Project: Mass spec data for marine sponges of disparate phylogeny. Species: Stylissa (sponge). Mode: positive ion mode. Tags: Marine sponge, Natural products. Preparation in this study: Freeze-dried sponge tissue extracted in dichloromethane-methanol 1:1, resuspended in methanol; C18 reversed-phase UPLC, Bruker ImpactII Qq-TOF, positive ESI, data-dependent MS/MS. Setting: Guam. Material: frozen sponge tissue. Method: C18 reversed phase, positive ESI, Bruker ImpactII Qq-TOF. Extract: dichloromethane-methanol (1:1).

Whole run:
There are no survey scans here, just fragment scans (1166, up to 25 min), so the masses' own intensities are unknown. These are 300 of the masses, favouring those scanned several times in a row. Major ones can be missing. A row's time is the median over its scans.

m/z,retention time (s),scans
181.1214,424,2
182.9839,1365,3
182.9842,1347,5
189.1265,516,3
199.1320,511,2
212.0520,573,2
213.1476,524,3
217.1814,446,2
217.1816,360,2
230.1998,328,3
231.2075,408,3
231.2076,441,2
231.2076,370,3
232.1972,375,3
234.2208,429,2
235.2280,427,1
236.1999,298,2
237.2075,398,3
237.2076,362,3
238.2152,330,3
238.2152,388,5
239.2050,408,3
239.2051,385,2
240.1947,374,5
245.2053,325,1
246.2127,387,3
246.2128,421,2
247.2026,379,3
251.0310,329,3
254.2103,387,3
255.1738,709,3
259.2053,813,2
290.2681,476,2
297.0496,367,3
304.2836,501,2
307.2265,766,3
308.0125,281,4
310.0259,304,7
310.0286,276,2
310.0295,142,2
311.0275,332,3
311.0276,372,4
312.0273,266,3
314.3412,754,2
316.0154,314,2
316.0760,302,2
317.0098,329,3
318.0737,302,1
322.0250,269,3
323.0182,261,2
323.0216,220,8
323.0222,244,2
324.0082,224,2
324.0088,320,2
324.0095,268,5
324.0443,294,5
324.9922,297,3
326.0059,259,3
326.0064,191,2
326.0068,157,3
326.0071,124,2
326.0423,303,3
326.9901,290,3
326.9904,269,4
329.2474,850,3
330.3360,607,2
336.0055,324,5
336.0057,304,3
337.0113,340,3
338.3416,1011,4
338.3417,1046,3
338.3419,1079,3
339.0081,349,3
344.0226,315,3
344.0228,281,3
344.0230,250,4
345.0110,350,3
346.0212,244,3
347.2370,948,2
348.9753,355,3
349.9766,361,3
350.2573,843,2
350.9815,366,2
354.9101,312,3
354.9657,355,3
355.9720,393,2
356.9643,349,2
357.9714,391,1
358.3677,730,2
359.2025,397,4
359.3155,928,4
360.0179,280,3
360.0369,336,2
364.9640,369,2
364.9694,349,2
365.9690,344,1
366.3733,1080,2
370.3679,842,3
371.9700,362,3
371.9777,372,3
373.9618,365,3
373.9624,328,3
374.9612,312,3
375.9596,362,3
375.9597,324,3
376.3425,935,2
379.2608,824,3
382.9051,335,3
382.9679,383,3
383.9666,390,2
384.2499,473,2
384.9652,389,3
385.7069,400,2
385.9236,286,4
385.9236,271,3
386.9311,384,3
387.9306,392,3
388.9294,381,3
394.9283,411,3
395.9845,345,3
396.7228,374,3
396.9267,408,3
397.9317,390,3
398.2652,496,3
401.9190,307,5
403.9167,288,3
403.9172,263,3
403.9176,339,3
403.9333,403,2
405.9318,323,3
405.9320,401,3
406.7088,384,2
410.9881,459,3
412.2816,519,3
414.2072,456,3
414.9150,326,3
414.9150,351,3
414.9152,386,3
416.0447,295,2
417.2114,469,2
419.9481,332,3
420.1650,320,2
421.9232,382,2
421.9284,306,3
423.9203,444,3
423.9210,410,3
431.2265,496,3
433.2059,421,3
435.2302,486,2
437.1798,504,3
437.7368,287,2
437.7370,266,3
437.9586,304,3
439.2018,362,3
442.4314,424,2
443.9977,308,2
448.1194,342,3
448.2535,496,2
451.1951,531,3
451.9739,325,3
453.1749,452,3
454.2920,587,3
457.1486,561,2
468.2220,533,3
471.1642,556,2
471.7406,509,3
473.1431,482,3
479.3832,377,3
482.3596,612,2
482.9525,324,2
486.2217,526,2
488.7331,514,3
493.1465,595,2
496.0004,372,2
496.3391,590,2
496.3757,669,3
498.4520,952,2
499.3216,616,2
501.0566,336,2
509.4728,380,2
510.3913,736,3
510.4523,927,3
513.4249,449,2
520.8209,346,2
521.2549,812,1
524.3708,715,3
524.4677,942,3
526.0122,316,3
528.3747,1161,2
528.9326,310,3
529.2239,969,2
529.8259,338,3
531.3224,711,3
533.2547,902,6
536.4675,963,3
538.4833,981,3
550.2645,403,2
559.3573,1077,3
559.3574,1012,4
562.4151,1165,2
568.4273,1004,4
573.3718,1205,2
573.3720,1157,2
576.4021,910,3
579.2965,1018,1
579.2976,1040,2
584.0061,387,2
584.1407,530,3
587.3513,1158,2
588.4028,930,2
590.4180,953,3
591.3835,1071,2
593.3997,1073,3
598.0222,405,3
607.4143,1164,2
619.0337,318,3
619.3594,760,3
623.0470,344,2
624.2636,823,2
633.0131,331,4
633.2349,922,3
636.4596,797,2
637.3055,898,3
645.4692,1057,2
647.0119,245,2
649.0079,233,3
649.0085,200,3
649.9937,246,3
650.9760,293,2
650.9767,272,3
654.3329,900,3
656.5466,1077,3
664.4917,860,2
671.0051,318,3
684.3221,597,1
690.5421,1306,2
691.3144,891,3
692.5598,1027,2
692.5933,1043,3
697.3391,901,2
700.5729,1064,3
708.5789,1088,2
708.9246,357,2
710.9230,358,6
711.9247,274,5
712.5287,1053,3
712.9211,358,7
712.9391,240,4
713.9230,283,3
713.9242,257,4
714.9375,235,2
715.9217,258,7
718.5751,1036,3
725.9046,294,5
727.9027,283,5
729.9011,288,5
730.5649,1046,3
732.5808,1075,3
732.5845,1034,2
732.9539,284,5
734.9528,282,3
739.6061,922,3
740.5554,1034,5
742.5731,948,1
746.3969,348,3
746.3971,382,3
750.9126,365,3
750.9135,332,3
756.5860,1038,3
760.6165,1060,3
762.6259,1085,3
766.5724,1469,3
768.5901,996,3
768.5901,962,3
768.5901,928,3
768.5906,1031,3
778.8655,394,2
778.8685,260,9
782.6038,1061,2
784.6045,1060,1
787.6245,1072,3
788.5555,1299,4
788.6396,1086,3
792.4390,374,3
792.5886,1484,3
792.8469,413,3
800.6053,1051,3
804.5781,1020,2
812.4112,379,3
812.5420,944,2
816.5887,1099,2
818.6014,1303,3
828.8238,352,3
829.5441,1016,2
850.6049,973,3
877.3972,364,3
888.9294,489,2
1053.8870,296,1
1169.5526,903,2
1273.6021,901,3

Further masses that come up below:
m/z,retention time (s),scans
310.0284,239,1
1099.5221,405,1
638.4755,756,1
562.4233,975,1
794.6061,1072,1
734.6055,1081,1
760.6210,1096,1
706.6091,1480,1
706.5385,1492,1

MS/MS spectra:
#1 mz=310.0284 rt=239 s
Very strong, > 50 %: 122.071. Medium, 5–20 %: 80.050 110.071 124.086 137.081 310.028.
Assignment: Likely Nc1nc(C=CCNC(=O)c2cc(Br)c[nH]2)c[nH]1 (C11H12BrN5O, [M+H]+).
Annotated peaks:
  m/z 310.028 C11H13BrN5O+ (precursor)
  m/z 137.081 C6H9N4+
  m/z 124.086 C6H10N3+
  m/z 122.071 C6H8N3+
  m/z 110.071 C5H8N3+
  m/z 80.050 C5H6N+
Chance of each structure for C11H12BrN5O [M+H]+:
  Nc1nc(C=CCNC(=O)c2cc(Br)c[nH]2)c[nH]1: 0.74
  other: 0.26

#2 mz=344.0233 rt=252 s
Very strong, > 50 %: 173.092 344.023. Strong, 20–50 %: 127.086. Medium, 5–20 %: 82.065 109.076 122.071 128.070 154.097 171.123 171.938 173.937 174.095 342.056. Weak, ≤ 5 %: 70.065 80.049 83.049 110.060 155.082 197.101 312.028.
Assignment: [M+H]+ of C12H14BrN3O4; a weak lead is manzacidin A, CC1(COC(=O)c2cc(Br)c[nH]2)CC(C(=O)O)N=CN1 or something close to it.
Annotated peaks:
  m/z 344.023 C12H15BrN3O4+ (precursor)
  m/z 173.092 C7H13N2O3+
  m/z 171.938 C5H3BrNO+
  m/z 155.082 C7H11N2O2+
  m/z 154.097 C7H12N3O+
  m/z 128.070 C6H10NO2+
  m/z 127.086 C6H11N2O+
  m/z 122.071 C6H8N3+
  m/z 109.076 C6H9N2+
  m/z 82.065 C5H8N+
Chance of each structure for C12H14BrN3O4 [M+H]+:
  manzacidin A, CC1(COC(=O)c2cc(Br)c[nH]2)CC(C(=O)O)N=CN1: 0.39
  CC1(COC(=O)c2ccc(Br)[nH]2)CC(C(=O)O)N=CN1: 0.04
  other: 0.57

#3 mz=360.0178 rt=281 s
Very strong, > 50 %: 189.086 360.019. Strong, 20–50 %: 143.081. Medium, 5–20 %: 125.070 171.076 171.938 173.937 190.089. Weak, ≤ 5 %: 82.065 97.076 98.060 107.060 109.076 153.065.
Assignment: [M+H]+ of C12H14BrN3O5; a weak lead is CC1(COC(=O)c2cc(Br)c[nH]2)NC=NC(C(=O)O)C1O or something close to it. Likely class: Carboxylic acids and derivatives.
Annotated peaks:
  m/z 360.019 C12H15BrN3O5+ (precursor)
  m/z 189.086 C7H13N2O4+
  m/z 171.938 C5H3BrNO+
  m/z 171.076 C7H11N2O3+
  m/z 153.065 C7H9N2O2+
  m/z 143.081 C6H11N2O2+
  m/z 125.070 C6H9N2O+
Chance of each structure for C12H14BrN3O5 [M+H]+:
  CC1(COC(=O)c2cc(Br)c[nH]2)NC=NC(C(=O)O)C1O: 0.36
  O=C(OCC1(CO)CC(C(=O)O)N=CN1)c1cc(Br)c[nH]1 (in silico): 0.04
  other: 0.60

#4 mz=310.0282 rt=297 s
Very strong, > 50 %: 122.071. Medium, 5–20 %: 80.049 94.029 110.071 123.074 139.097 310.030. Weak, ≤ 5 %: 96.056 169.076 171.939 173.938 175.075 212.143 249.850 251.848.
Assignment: C11H12BrN5O, seen as [M+H]+. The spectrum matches N-[3-(2-amino-1H-imidazol-5-yl)prop-2-enyl]-4-bromo-1H-pyrrole-2-carboxamide, c1(C=CCNC(=O)c2cc(Br)c[nH]2)c[nH]c(N)n1 (MSI level 2). Belongs to Carboxylic acids and derivatives.
Annotated peaks:
  m/z 310.030 C11H13BrN5O+ (precursor)
  m/z 171.939 C5H3BrNO+
  m/z 139.097 C6H11N4+
  m/z 122.071 C6H8N3+
  m/z 110.071 C5H8N3+
  m/z 96.056 C4H6N3+
  m/z 80.049 C5H6N+

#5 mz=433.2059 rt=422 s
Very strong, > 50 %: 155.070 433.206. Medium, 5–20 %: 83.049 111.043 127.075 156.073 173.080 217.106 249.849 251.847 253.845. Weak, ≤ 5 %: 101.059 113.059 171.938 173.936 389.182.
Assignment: Tentatively 1,4,7,14,17,20-hexaoxacyclohexacosane-8,13,21,26-tetrone, O=C1CCCCC(=O)OCCOCCOC(=O)CCCCC(=O)OCCOCCO1 (C20H32O10, [M+H]+). Likely class: Carboxylic acids and derivatives.
Annotated peaks:
  m/z 433.206 C20H33O10+ (precursor)
  m/z 217.106 C10H17O5+
  m/z 173.080 C8H13O4+
  m/z 155.070 C8H11O3+
  m/z 127.075 C7H11O2+
  m/z 113.059 C6H9O2+
  m/z 111.043 C6H7O2+
  m/z 101.059 C5H9O2+
  m/z 83.049 C5H7O+
Chance of each structure for C20H32O10 [M+H]+:
  1,4,7,14,17,20-hexaoxacyclohexacosane-8,13,21,26-tetrone, O=C1CCCCC(=O)OCCOCCOC(=O)CCCCC(=O)OCCOCCO1: 0.63
  other: 0.37

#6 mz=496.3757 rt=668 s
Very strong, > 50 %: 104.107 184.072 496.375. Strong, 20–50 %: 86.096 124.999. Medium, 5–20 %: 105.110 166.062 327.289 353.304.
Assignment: Likely the lipid LPC O-17:0 (C25H54NO6P, [M+H]+).
Annotated peaks:
  m/z 496.375 C25H55NO6P+ (precursor)
  m/z 353.304 C22H41O3+
  m/z 327.289 C20H39O3+
  m/z 184.072 C5H15NO4P+
  m/z 166.062 C5H13NO3P+
  m/z 124.999 C2H6O4P+
  m/z 104.107 C5H14NO+
  m/z 86.096 C5H12N+

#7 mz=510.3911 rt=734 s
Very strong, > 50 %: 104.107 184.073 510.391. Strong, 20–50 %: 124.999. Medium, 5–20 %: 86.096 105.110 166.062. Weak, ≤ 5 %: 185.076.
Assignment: Lipid LPC O-18:0 (C26H56NO6P, [M+H]+), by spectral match. The spectrum gives chain length, not branching or attachment site.
Annotated peaks:
  m/z 510.391 C26H57NO6P+ (precursor)
  m/z 184.073 C5H15NO4P+
  m/z 166.062 C5H13NO3P+
  m/z 124.999 C2H6O4P+
  m/z 104.107 C5H14NO+
  m/z 86.096 C5H12N+

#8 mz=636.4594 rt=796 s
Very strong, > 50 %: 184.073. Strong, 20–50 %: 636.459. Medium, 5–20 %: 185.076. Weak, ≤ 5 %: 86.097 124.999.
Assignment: Level 3: PC 25:0 | C33H66NO8P | [M+H]+.
Annotated peaks:
  m/z 636.459 C33H67NO8P+ (precursor)
  m/z 184.073 C5H15NO4P+
  m/z 124.999 C2H6O4P+
  m/z 86.097 C5H12N+

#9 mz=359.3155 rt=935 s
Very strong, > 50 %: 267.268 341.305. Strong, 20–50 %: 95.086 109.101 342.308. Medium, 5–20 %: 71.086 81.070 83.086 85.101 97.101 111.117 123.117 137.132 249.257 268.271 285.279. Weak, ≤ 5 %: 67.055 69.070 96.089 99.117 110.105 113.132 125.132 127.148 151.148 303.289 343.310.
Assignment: C21H42O4, [M+H]+: MG 18:0 or an isomer (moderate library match). Compound class: monoacylglycerol.
Annotated peaks:
  m/z 341.305 C21H41O3+
  m/z 285.279 C18H37O2+
  m/z 267.268 C18H35O+
  m/z 249.257 C18H33+
  m/z 151.148 C11H19+
  m/z 137.132 C10H17+
  m/z 125.132 C9H17+
  m/z 123.117 C9H15+
  m/z 111.117 C8H15+
  m/z 109.101 C8H13+
  m/z 99.117 C7H15+
  m/z 97.101 C7H13+
  m/z 95.086 C7H11+
  m/z 85.101 C6H13+
  m/z 83.086 C6H11+
  m/z 81.070 C6H9+
  m/z 71.086 C5H11+
  m/z 69.070 C5H9+
  m/z 67.055 C5H7+

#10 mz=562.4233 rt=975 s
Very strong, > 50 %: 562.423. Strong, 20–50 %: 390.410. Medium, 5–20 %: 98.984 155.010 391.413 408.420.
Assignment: Tentatively the lipid LPE O-25:2 (C30H60NO6P, [M+H]+).
Annotated peaks:
  m/z 562.423 C30H61NO6P+ (precursor)
  m/z 408.420 C27H54NO+
  m/z 390.410 C27H52N+
  m/z 155.010 C3H8O5P+
  m/z 98.984 H4O4P+

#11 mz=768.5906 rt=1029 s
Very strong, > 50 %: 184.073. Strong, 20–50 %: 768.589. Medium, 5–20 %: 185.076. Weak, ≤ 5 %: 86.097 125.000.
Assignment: [M+H]+ of PC O-36:4, C44H82NO7P (rule-based lipid annotation).
Annotated peaks:
  m/z 768.589 C44H83NO7P+ (precursor)
  m/z 184.073 C5H15NO4P+

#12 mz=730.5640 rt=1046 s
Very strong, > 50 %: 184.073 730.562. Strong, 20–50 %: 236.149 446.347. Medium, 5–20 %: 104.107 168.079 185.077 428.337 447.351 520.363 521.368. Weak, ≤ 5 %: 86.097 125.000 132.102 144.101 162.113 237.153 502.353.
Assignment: DGTS or DGTA betaine lipid; DGTS 34:5; C44H75NO7; [M+H]+.
Annotated peaks:
  m/z 730.562 C44H76NO7+ (precursor)
  m/z 520.363 C30H50NO6+
  m/z 446.347 C24H48NO6+
  m/z 428.337 C24H46NO5+
  m/z 236.149 C10H22NO5+
  m/z 144.101 C7H14NO2+

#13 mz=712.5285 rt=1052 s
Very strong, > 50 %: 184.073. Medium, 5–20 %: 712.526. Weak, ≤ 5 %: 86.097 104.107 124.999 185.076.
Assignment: ether phosphatidylcholine; PC O-32:4; C40H74NO7P; [M+H]+.
Annotated peaks:
  m/z 712.526 C40H75NO7P+ (precursor)
  m/z 184.073 C5H15NO4P+

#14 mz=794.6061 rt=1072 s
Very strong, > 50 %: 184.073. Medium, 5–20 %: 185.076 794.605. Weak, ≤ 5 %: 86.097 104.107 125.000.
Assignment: ether phosphatidylcholine; PC O-38:5; C46H84NO7P; [M+H]+. Only the total of carbons and double bonds is known.
Annotated peaks:
  m/z 794.605 C46H85NO7P+ (precursor)
  m/z 184.073 C5H15NO4P+

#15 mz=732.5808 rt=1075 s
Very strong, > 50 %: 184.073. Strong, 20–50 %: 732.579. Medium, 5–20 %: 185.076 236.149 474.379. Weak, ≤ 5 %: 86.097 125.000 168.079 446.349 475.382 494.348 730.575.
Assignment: Lipid: DGTS 34:4 (C44H77NO7, [M+H]+).
Annotated peaks:
  m/z 494.348 C28H48NO6+
  m/z 474.379 C26H52NO6+
  m/z 236.149 C10H22NO5+

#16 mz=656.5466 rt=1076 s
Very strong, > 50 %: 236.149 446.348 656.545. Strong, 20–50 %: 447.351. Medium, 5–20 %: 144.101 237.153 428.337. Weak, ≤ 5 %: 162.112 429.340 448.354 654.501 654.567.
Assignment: Lipid: DGTS 28:0 (C38H73NO7, [M+H]+).
Annotated peaks:
  m/z 656.545 C38H74NO7+ (precursor)
  m/z 446.348 C24H48NO6+
  m/z 428.337 C24H46NO5+
  m/z 236.149 C10H22NO5+
  m/z 162.112 C7H16NO3+
  m/z 144.101 C7H14NO2+

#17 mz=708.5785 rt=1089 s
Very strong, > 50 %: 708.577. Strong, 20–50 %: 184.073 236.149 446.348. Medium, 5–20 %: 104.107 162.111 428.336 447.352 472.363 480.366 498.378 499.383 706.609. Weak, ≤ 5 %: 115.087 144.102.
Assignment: Fragments are those of a DGTS or DGTA betaine lipid. Mass fits DGTS 32:2, C42H77NO7, as [M+H]+. Sum composition; the individual chains are not resolved.
Annotated peaks:
  m/z 708.577 C42H78NO7+ (precursor)
  m/z 498.378 C28H52NO6+
  m/z 480.366 C28H50NO5+
  m/z 472.363 C26H50NO6+
  m/z 446.348 C24H48NO6+
  m/z 428.336 C24H46NO5+
  m/z 236.149 C10H22NO5+
  m/z 162.111 C7H16NO3+
  m/z 144.102 C7H14NO2+

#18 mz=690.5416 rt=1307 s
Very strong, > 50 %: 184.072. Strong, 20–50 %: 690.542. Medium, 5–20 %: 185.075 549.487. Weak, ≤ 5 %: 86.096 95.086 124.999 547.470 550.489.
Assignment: Lipid: PC O-30:1 (C38H76NO7P, [M+H]+).
Annotated peaks:
  m/z 690.542 C38H77NO7P+ (precursor)
  m/z 549.487 C35H65O4+
  m/z 184.072 C5H15NO4P+
  m/z 86.096 C5H12N+

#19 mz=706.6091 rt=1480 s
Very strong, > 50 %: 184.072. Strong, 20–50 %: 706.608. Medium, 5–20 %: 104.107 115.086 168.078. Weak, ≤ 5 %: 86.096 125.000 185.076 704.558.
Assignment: Tentatively the lipid PC O-32:0 (C40H84NO6P, [M+H]+).
Annotated peaks:
  m/z 706.608 C40H85NO6P+ (precursor)
  m/z 184.072 C5H15NO4P+
  m/z 168.078 C5H15NO3P+
  m/z 104.107 C5H14NO+
  m/z 86.096 C5H12N+

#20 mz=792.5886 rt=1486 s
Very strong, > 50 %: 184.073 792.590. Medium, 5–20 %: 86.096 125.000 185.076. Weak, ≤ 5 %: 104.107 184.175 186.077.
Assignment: ether phosphatidylcholine; PC O-38:6; C46H82NO7P; [M+H]+. Sum composition; the individual chains are not resolved.
Annotated peaks:
  m/z 792.590 C46H83NO7P+ (precursor)
  m/z 184.073 C5H15NO4P+
  m/z 125.000 C2H6O4P+
  m/z 86.096 C5H12N+

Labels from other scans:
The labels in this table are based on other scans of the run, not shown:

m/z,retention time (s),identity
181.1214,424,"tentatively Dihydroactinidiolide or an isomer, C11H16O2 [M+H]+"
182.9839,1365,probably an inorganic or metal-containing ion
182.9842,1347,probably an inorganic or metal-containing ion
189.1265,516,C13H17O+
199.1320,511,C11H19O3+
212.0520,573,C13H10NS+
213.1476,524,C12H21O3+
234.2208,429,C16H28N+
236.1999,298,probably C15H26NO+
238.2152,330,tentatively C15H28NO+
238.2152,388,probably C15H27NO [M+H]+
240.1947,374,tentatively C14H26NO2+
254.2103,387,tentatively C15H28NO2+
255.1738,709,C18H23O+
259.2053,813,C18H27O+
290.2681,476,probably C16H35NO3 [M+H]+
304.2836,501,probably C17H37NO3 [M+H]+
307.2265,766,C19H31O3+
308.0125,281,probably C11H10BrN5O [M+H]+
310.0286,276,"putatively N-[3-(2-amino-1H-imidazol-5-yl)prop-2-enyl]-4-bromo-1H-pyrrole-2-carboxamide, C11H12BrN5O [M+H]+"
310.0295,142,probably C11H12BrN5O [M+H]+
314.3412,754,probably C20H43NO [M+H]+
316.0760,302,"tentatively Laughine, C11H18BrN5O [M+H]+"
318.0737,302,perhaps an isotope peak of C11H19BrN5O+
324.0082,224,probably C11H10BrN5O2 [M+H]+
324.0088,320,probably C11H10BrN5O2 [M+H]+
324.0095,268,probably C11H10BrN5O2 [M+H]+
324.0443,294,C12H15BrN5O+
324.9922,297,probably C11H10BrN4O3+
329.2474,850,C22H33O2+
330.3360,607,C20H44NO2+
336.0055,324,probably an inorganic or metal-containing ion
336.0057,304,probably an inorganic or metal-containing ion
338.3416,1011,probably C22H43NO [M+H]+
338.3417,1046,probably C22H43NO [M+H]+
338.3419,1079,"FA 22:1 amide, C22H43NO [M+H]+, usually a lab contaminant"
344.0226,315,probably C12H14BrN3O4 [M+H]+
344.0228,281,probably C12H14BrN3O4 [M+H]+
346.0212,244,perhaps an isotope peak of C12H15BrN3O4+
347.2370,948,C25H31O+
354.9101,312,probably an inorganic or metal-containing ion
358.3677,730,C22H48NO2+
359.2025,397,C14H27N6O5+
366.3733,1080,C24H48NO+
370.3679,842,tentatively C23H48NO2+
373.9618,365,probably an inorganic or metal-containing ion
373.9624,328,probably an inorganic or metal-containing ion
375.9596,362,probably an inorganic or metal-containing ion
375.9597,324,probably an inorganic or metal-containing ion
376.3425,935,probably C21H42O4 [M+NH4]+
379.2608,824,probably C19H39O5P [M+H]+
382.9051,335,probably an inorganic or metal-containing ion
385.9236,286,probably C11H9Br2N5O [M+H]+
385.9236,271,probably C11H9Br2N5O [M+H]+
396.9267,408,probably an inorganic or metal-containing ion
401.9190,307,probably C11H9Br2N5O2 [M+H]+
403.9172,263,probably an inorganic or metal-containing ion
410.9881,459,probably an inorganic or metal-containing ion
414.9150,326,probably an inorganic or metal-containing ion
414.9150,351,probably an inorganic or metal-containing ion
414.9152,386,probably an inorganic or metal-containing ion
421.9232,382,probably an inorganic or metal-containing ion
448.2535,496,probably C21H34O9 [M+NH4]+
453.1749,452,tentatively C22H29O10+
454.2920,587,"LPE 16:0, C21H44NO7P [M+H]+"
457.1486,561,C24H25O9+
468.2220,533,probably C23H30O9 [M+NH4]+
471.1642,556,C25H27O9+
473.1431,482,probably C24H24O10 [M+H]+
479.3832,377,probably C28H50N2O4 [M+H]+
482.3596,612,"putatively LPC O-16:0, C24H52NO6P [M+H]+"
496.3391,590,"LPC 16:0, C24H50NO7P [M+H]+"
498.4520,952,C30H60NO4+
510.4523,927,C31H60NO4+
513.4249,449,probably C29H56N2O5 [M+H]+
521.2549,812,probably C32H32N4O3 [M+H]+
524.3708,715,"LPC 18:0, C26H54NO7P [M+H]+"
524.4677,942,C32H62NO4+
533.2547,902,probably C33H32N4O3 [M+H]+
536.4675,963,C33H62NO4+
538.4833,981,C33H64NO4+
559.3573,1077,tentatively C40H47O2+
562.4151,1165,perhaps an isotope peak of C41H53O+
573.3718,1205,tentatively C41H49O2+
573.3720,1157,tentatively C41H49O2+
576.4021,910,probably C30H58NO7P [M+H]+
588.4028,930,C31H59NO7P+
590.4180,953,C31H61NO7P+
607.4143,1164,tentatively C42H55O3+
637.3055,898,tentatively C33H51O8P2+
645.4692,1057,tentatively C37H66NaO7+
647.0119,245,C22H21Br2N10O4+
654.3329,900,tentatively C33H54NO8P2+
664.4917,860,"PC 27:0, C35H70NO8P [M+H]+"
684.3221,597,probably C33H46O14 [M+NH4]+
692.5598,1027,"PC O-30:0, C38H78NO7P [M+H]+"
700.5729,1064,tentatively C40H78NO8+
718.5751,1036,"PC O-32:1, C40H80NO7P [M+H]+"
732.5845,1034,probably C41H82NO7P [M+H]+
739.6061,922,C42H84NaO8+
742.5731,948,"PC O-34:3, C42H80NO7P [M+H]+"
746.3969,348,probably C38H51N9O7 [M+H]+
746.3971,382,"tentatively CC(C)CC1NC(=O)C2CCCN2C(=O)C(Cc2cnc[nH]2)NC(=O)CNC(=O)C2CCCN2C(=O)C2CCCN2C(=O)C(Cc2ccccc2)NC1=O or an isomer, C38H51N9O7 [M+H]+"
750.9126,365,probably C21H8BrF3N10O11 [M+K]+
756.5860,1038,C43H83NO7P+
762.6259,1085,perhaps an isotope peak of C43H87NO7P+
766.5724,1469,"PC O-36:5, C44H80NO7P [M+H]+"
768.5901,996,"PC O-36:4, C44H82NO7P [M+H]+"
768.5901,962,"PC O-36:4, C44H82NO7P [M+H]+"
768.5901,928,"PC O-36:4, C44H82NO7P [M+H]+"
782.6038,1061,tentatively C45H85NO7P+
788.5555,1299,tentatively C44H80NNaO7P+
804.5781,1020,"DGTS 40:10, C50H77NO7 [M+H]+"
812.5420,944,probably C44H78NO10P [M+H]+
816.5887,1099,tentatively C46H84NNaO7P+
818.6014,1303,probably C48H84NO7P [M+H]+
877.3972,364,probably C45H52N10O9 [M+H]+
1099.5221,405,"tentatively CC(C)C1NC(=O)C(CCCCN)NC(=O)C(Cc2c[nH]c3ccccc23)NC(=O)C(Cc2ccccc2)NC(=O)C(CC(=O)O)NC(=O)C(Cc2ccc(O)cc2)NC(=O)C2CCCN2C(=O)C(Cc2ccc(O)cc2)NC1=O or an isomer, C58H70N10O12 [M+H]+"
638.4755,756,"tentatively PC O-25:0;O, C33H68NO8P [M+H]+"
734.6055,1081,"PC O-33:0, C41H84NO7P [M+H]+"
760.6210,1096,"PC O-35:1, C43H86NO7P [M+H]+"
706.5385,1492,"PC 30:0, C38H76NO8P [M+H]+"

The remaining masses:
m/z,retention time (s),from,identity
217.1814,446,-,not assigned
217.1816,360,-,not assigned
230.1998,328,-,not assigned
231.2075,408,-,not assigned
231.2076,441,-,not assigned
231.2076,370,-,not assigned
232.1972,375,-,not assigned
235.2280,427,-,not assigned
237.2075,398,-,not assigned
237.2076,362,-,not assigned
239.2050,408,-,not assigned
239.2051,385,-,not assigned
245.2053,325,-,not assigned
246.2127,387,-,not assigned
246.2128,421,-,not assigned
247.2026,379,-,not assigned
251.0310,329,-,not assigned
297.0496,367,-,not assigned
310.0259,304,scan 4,"putatively N-[3-(2-amino-1H-imidazol-5-yl)prop-2-enyl]-4-bromo-1H-pyrrole-2-carboxamide, C11H12BrN5O [M+H]+"
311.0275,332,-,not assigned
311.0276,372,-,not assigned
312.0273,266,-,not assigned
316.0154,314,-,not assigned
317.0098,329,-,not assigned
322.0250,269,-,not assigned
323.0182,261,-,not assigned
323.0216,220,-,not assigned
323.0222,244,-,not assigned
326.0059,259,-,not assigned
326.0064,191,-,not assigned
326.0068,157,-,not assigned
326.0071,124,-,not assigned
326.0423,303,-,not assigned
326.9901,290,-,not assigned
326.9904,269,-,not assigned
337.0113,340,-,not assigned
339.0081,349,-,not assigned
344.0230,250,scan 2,"tentatively manzacidin A or an isomer, C12H14BrN3O4 [M+H]+"
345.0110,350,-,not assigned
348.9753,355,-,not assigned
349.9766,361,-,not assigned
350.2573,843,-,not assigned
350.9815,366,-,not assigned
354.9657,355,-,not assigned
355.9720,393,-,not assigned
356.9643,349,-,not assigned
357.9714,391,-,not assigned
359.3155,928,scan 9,"tentatively MG 18:0 or an isomer, C21H42O4 [M+H]+"
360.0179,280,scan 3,"tentatively CC1(COC(=O)c2cc(Br)c[nH]2)NC=NC(C(=O)O)C1O or an isomer, C12H14BrN3O5 [M+H]+"
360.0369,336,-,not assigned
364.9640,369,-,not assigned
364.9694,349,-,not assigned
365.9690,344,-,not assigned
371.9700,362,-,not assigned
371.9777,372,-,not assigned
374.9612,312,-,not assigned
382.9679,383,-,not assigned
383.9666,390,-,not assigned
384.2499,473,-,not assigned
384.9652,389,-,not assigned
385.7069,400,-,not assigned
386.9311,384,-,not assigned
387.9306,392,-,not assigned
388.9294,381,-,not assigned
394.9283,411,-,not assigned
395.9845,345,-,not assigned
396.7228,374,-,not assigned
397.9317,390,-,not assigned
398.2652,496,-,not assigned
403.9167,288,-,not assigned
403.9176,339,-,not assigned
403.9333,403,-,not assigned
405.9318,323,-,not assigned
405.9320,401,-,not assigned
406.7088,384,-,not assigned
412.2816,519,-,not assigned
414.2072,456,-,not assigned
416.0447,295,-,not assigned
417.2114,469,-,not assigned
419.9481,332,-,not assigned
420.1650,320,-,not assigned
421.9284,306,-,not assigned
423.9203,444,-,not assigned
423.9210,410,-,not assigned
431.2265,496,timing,probably [M+H]+ of the molecule that gives 448.2535 (C21H34O9)
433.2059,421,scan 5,"tentatively 1,4,7,14,17,20-hexaoxacyclohexacosane-8,13,21,26-tetrone, C20H32O10 [M+H]+, usually a lab contaminant"
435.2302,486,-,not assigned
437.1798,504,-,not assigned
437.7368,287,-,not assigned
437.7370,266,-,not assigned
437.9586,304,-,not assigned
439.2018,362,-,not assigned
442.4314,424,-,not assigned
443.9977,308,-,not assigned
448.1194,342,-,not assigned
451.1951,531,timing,probably [M+H]+ of the molecule that gives 468.2220 (C23H30O9)
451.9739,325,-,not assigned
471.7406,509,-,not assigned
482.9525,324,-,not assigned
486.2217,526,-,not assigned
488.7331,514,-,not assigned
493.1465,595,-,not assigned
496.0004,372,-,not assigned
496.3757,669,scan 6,"likely LPC O-17:0, C25H54NO6P [M+H]+"
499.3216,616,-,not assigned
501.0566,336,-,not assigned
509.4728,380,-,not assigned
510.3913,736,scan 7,"putatively LPC O-18:0, C26H56NO6P [M+H]+"
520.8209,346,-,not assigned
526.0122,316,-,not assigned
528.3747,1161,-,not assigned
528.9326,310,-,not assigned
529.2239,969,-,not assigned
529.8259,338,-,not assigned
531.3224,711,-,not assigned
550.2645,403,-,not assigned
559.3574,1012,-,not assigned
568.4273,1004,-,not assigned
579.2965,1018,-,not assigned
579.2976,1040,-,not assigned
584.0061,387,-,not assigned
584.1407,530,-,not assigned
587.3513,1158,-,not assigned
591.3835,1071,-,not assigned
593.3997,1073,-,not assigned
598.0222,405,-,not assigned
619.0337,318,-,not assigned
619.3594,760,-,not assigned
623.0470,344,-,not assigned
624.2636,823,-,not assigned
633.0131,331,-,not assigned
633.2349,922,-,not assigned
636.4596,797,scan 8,"PC 25:0, C33H66NO8P [M+H]+"
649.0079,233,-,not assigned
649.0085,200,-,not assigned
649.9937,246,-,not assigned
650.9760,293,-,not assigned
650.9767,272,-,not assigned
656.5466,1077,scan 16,"DGTS 28:0, C38H73NO7 [M+H]+"
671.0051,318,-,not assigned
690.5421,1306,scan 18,"PC O-30:1, C38H76NO7P [M+H]+"
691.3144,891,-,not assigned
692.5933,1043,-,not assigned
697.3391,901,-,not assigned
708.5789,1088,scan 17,"DGTS 32:2, C42H77NO7 [M+H]+"
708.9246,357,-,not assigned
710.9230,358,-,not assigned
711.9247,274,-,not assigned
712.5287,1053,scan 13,"PC O-32:4, C40H74NO7P [M+H]+"
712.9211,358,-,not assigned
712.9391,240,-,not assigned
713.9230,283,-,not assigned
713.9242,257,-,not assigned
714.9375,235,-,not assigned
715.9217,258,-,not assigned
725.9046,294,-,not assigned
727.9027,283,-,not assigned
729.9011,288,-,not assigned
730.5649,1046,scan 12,"DGTS 34:5, C44H75NO7 [M+H]+"
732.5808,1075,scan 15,"DGTS 34:4, C44H77NO7 [M+H]+"
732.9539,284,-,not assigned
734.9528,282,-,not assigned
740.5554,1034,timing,probably [M+Na]+ of the molecule that gives 718.5751 (PC O-32:1)
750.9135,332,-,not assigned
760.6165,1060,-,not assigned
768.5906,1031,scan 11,"PC O-36:4, C44H82NO7P [M+H]+"
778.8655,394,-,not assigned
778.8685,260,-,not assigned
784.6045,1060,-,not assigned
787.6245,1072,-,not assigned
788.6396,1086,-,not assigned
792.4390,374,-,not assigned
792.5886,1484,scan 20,"PC O-38:6, C46H82NO7P [M+H]+"
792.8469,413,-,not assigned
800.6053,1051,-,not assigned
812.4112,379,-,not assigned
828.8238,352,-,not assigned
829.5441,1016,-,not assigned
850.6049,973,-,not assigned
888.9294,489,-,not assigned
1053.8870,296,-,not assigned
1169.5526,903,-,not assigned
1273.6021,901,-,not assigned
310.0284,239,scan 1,"likely Nc1nc(C=CCNC(=O)c2cc(Br)c[nH]2)c[nH]1, C11H12BrN5O [M+H]+"
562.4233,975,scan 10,"tentatively LPE O-25:2, C30H60NO6P [M+H]+"
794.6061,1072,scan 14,"PC O-38:5, C46H84NO7P [M+H]+"
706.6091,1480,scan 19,"tentatively PC O-32:0, C40H84NO6P [M+H]+"

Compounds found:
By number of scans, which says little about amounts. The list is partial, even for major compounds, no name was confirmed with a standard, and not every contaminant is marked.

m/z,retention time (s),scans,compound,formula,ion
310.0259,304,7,putatively N-[3-(2-amino-1H-imidazol-5-yl)prop-2-enyl]-4-bromo-1H-pyrrole-2-carboxamide,C11H12BrN5O,[M+H]+
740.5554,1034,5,PC O-32:1,C40H80NO7P,probably [M+Na]+
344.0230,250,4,tentatively manzacidin A or an isomer,C12H14BrN3O4,[M+H]+
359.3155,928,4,tentatively MG 18:0 or an isomer,C21H42O4,[M+H]+
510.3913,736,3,putatively LPC O-18:0,C26H56NO6P,[M+H]+
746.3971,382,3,tentatively CC(C)CC1NC(=O)C2CCCN2C(=O)C(Cc2cnc[nH]2)NC(=O)CNC(=O)C2CCCN2C(=O)C2CCCN2C(=O)C(Cc2ccccc2)NC1=O or an isomer,C38H51N9O7,[M+H]+
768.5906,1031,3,PC O-36:4,C44H82NO7P,[M+H]+
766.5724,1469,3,PC O-36:5,C44H80NO7P,[M+H]+
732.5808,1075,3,DGTS 34:4,C44H77NO7,[M+H]+
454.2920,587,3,LPE 16:0,C21H44NO7P,[M+H]+
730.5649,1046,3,DGTS 34:5,C44H75NO7,[M+H]+
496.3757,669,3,likely LPC O-17:0,C25H54NO6P,[M+H]+
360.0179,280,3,tentatively CC1(COC(=O)c2cc(Br)c[nH]2)NC=NC(C(=O)O)C1O or an isomer,C12H14BrN3O5,[M+H]+
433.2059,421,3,"tentatively 1,4,7,14,17,20-hexaoxacyclohexacosane-8,13,21,26-tetrone, usually a lab contaminant",C20H32O10,[M+H]+
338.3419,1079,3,"FA 22:1 amide, usually a lab contaminant",C22H43NO,[M+H]+
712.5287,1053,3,PC O-32:4,C40H74NO7P,[M+H]+
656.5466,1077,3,DGTS 28:0,C38H73NO7,[M+H]+
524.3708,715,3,LPC 18:0,C26H54NO7P,[M+H]+
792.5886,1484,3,PC O-38:6,C46H82NO7P,[M+H]+
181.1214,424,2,tentatively Dihydroactinidiolide or an isomer,C11H16O2,[M+H]+
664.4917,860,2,PC 27:0,C35H70NO8P,[M+H]+
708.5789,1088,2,DGTS 32:2,C42H77NO7,[M+H]+
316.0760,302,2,tentatively Laughine,C11H18BrN5O,[M+H]+
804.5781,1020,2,DGTS 40:10,C50H77NO7,[M+H]+
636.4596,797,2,PC 25:0,C33H66NO8P,[M+H]+
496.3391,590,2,LPC 16:0,C24H50NO7P,[M+H]+
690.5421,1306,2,PC O-30:1,C38H76NO7P,[M+H]+
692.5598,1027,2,PC O-30:0,C38H78NO7P,[M+H]+
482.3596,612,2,putatively LPC O-16:0,C24H52NO6P,[M+H]+
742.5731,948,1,PC O-34:3,C42H80NO7P,[M+H]+
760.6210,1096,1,PC O-35:1,C43H86NO7P,[M+H]+
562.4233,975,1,tentatively LPE O-25:2,C30H60NO6P,[M+H]+
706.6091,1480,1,tentatively PC O-32:0,C40H84NO6P,[M+H]+
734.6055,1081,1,PC O-33:0,C41H84NO7P,[M+H]+
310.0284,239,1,likely Nc1nc(C=CCNC(=O)c2cc(Br)c[nH]2)c[nH]1,C11H12BrN5O,[M+H]+
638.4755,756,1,tentatively PC O-25:0;O,C33H68NO8P,[M+H]+
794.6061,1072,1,PC O-38:5,C46H84NO7P,[M+H]+
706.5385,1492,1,PC 30:0,C38H76NO8P,[M+H]+
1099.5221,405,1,tentatively CC(C)C1NC(=O)C(CCCCN)NC(=O)C(Cc2c[nH]c3ccccc23)NC(=O)C(Cc2ccccc2)NC(=O)C(CC(=O)O)NC(=O)C(Cc2ccc(O)cc2)NC(=O)C2CCCN2C(=O)C(Cc2ccc(O)cc2)NC1=O or an isomer,C58H70N10O12,[M+H]+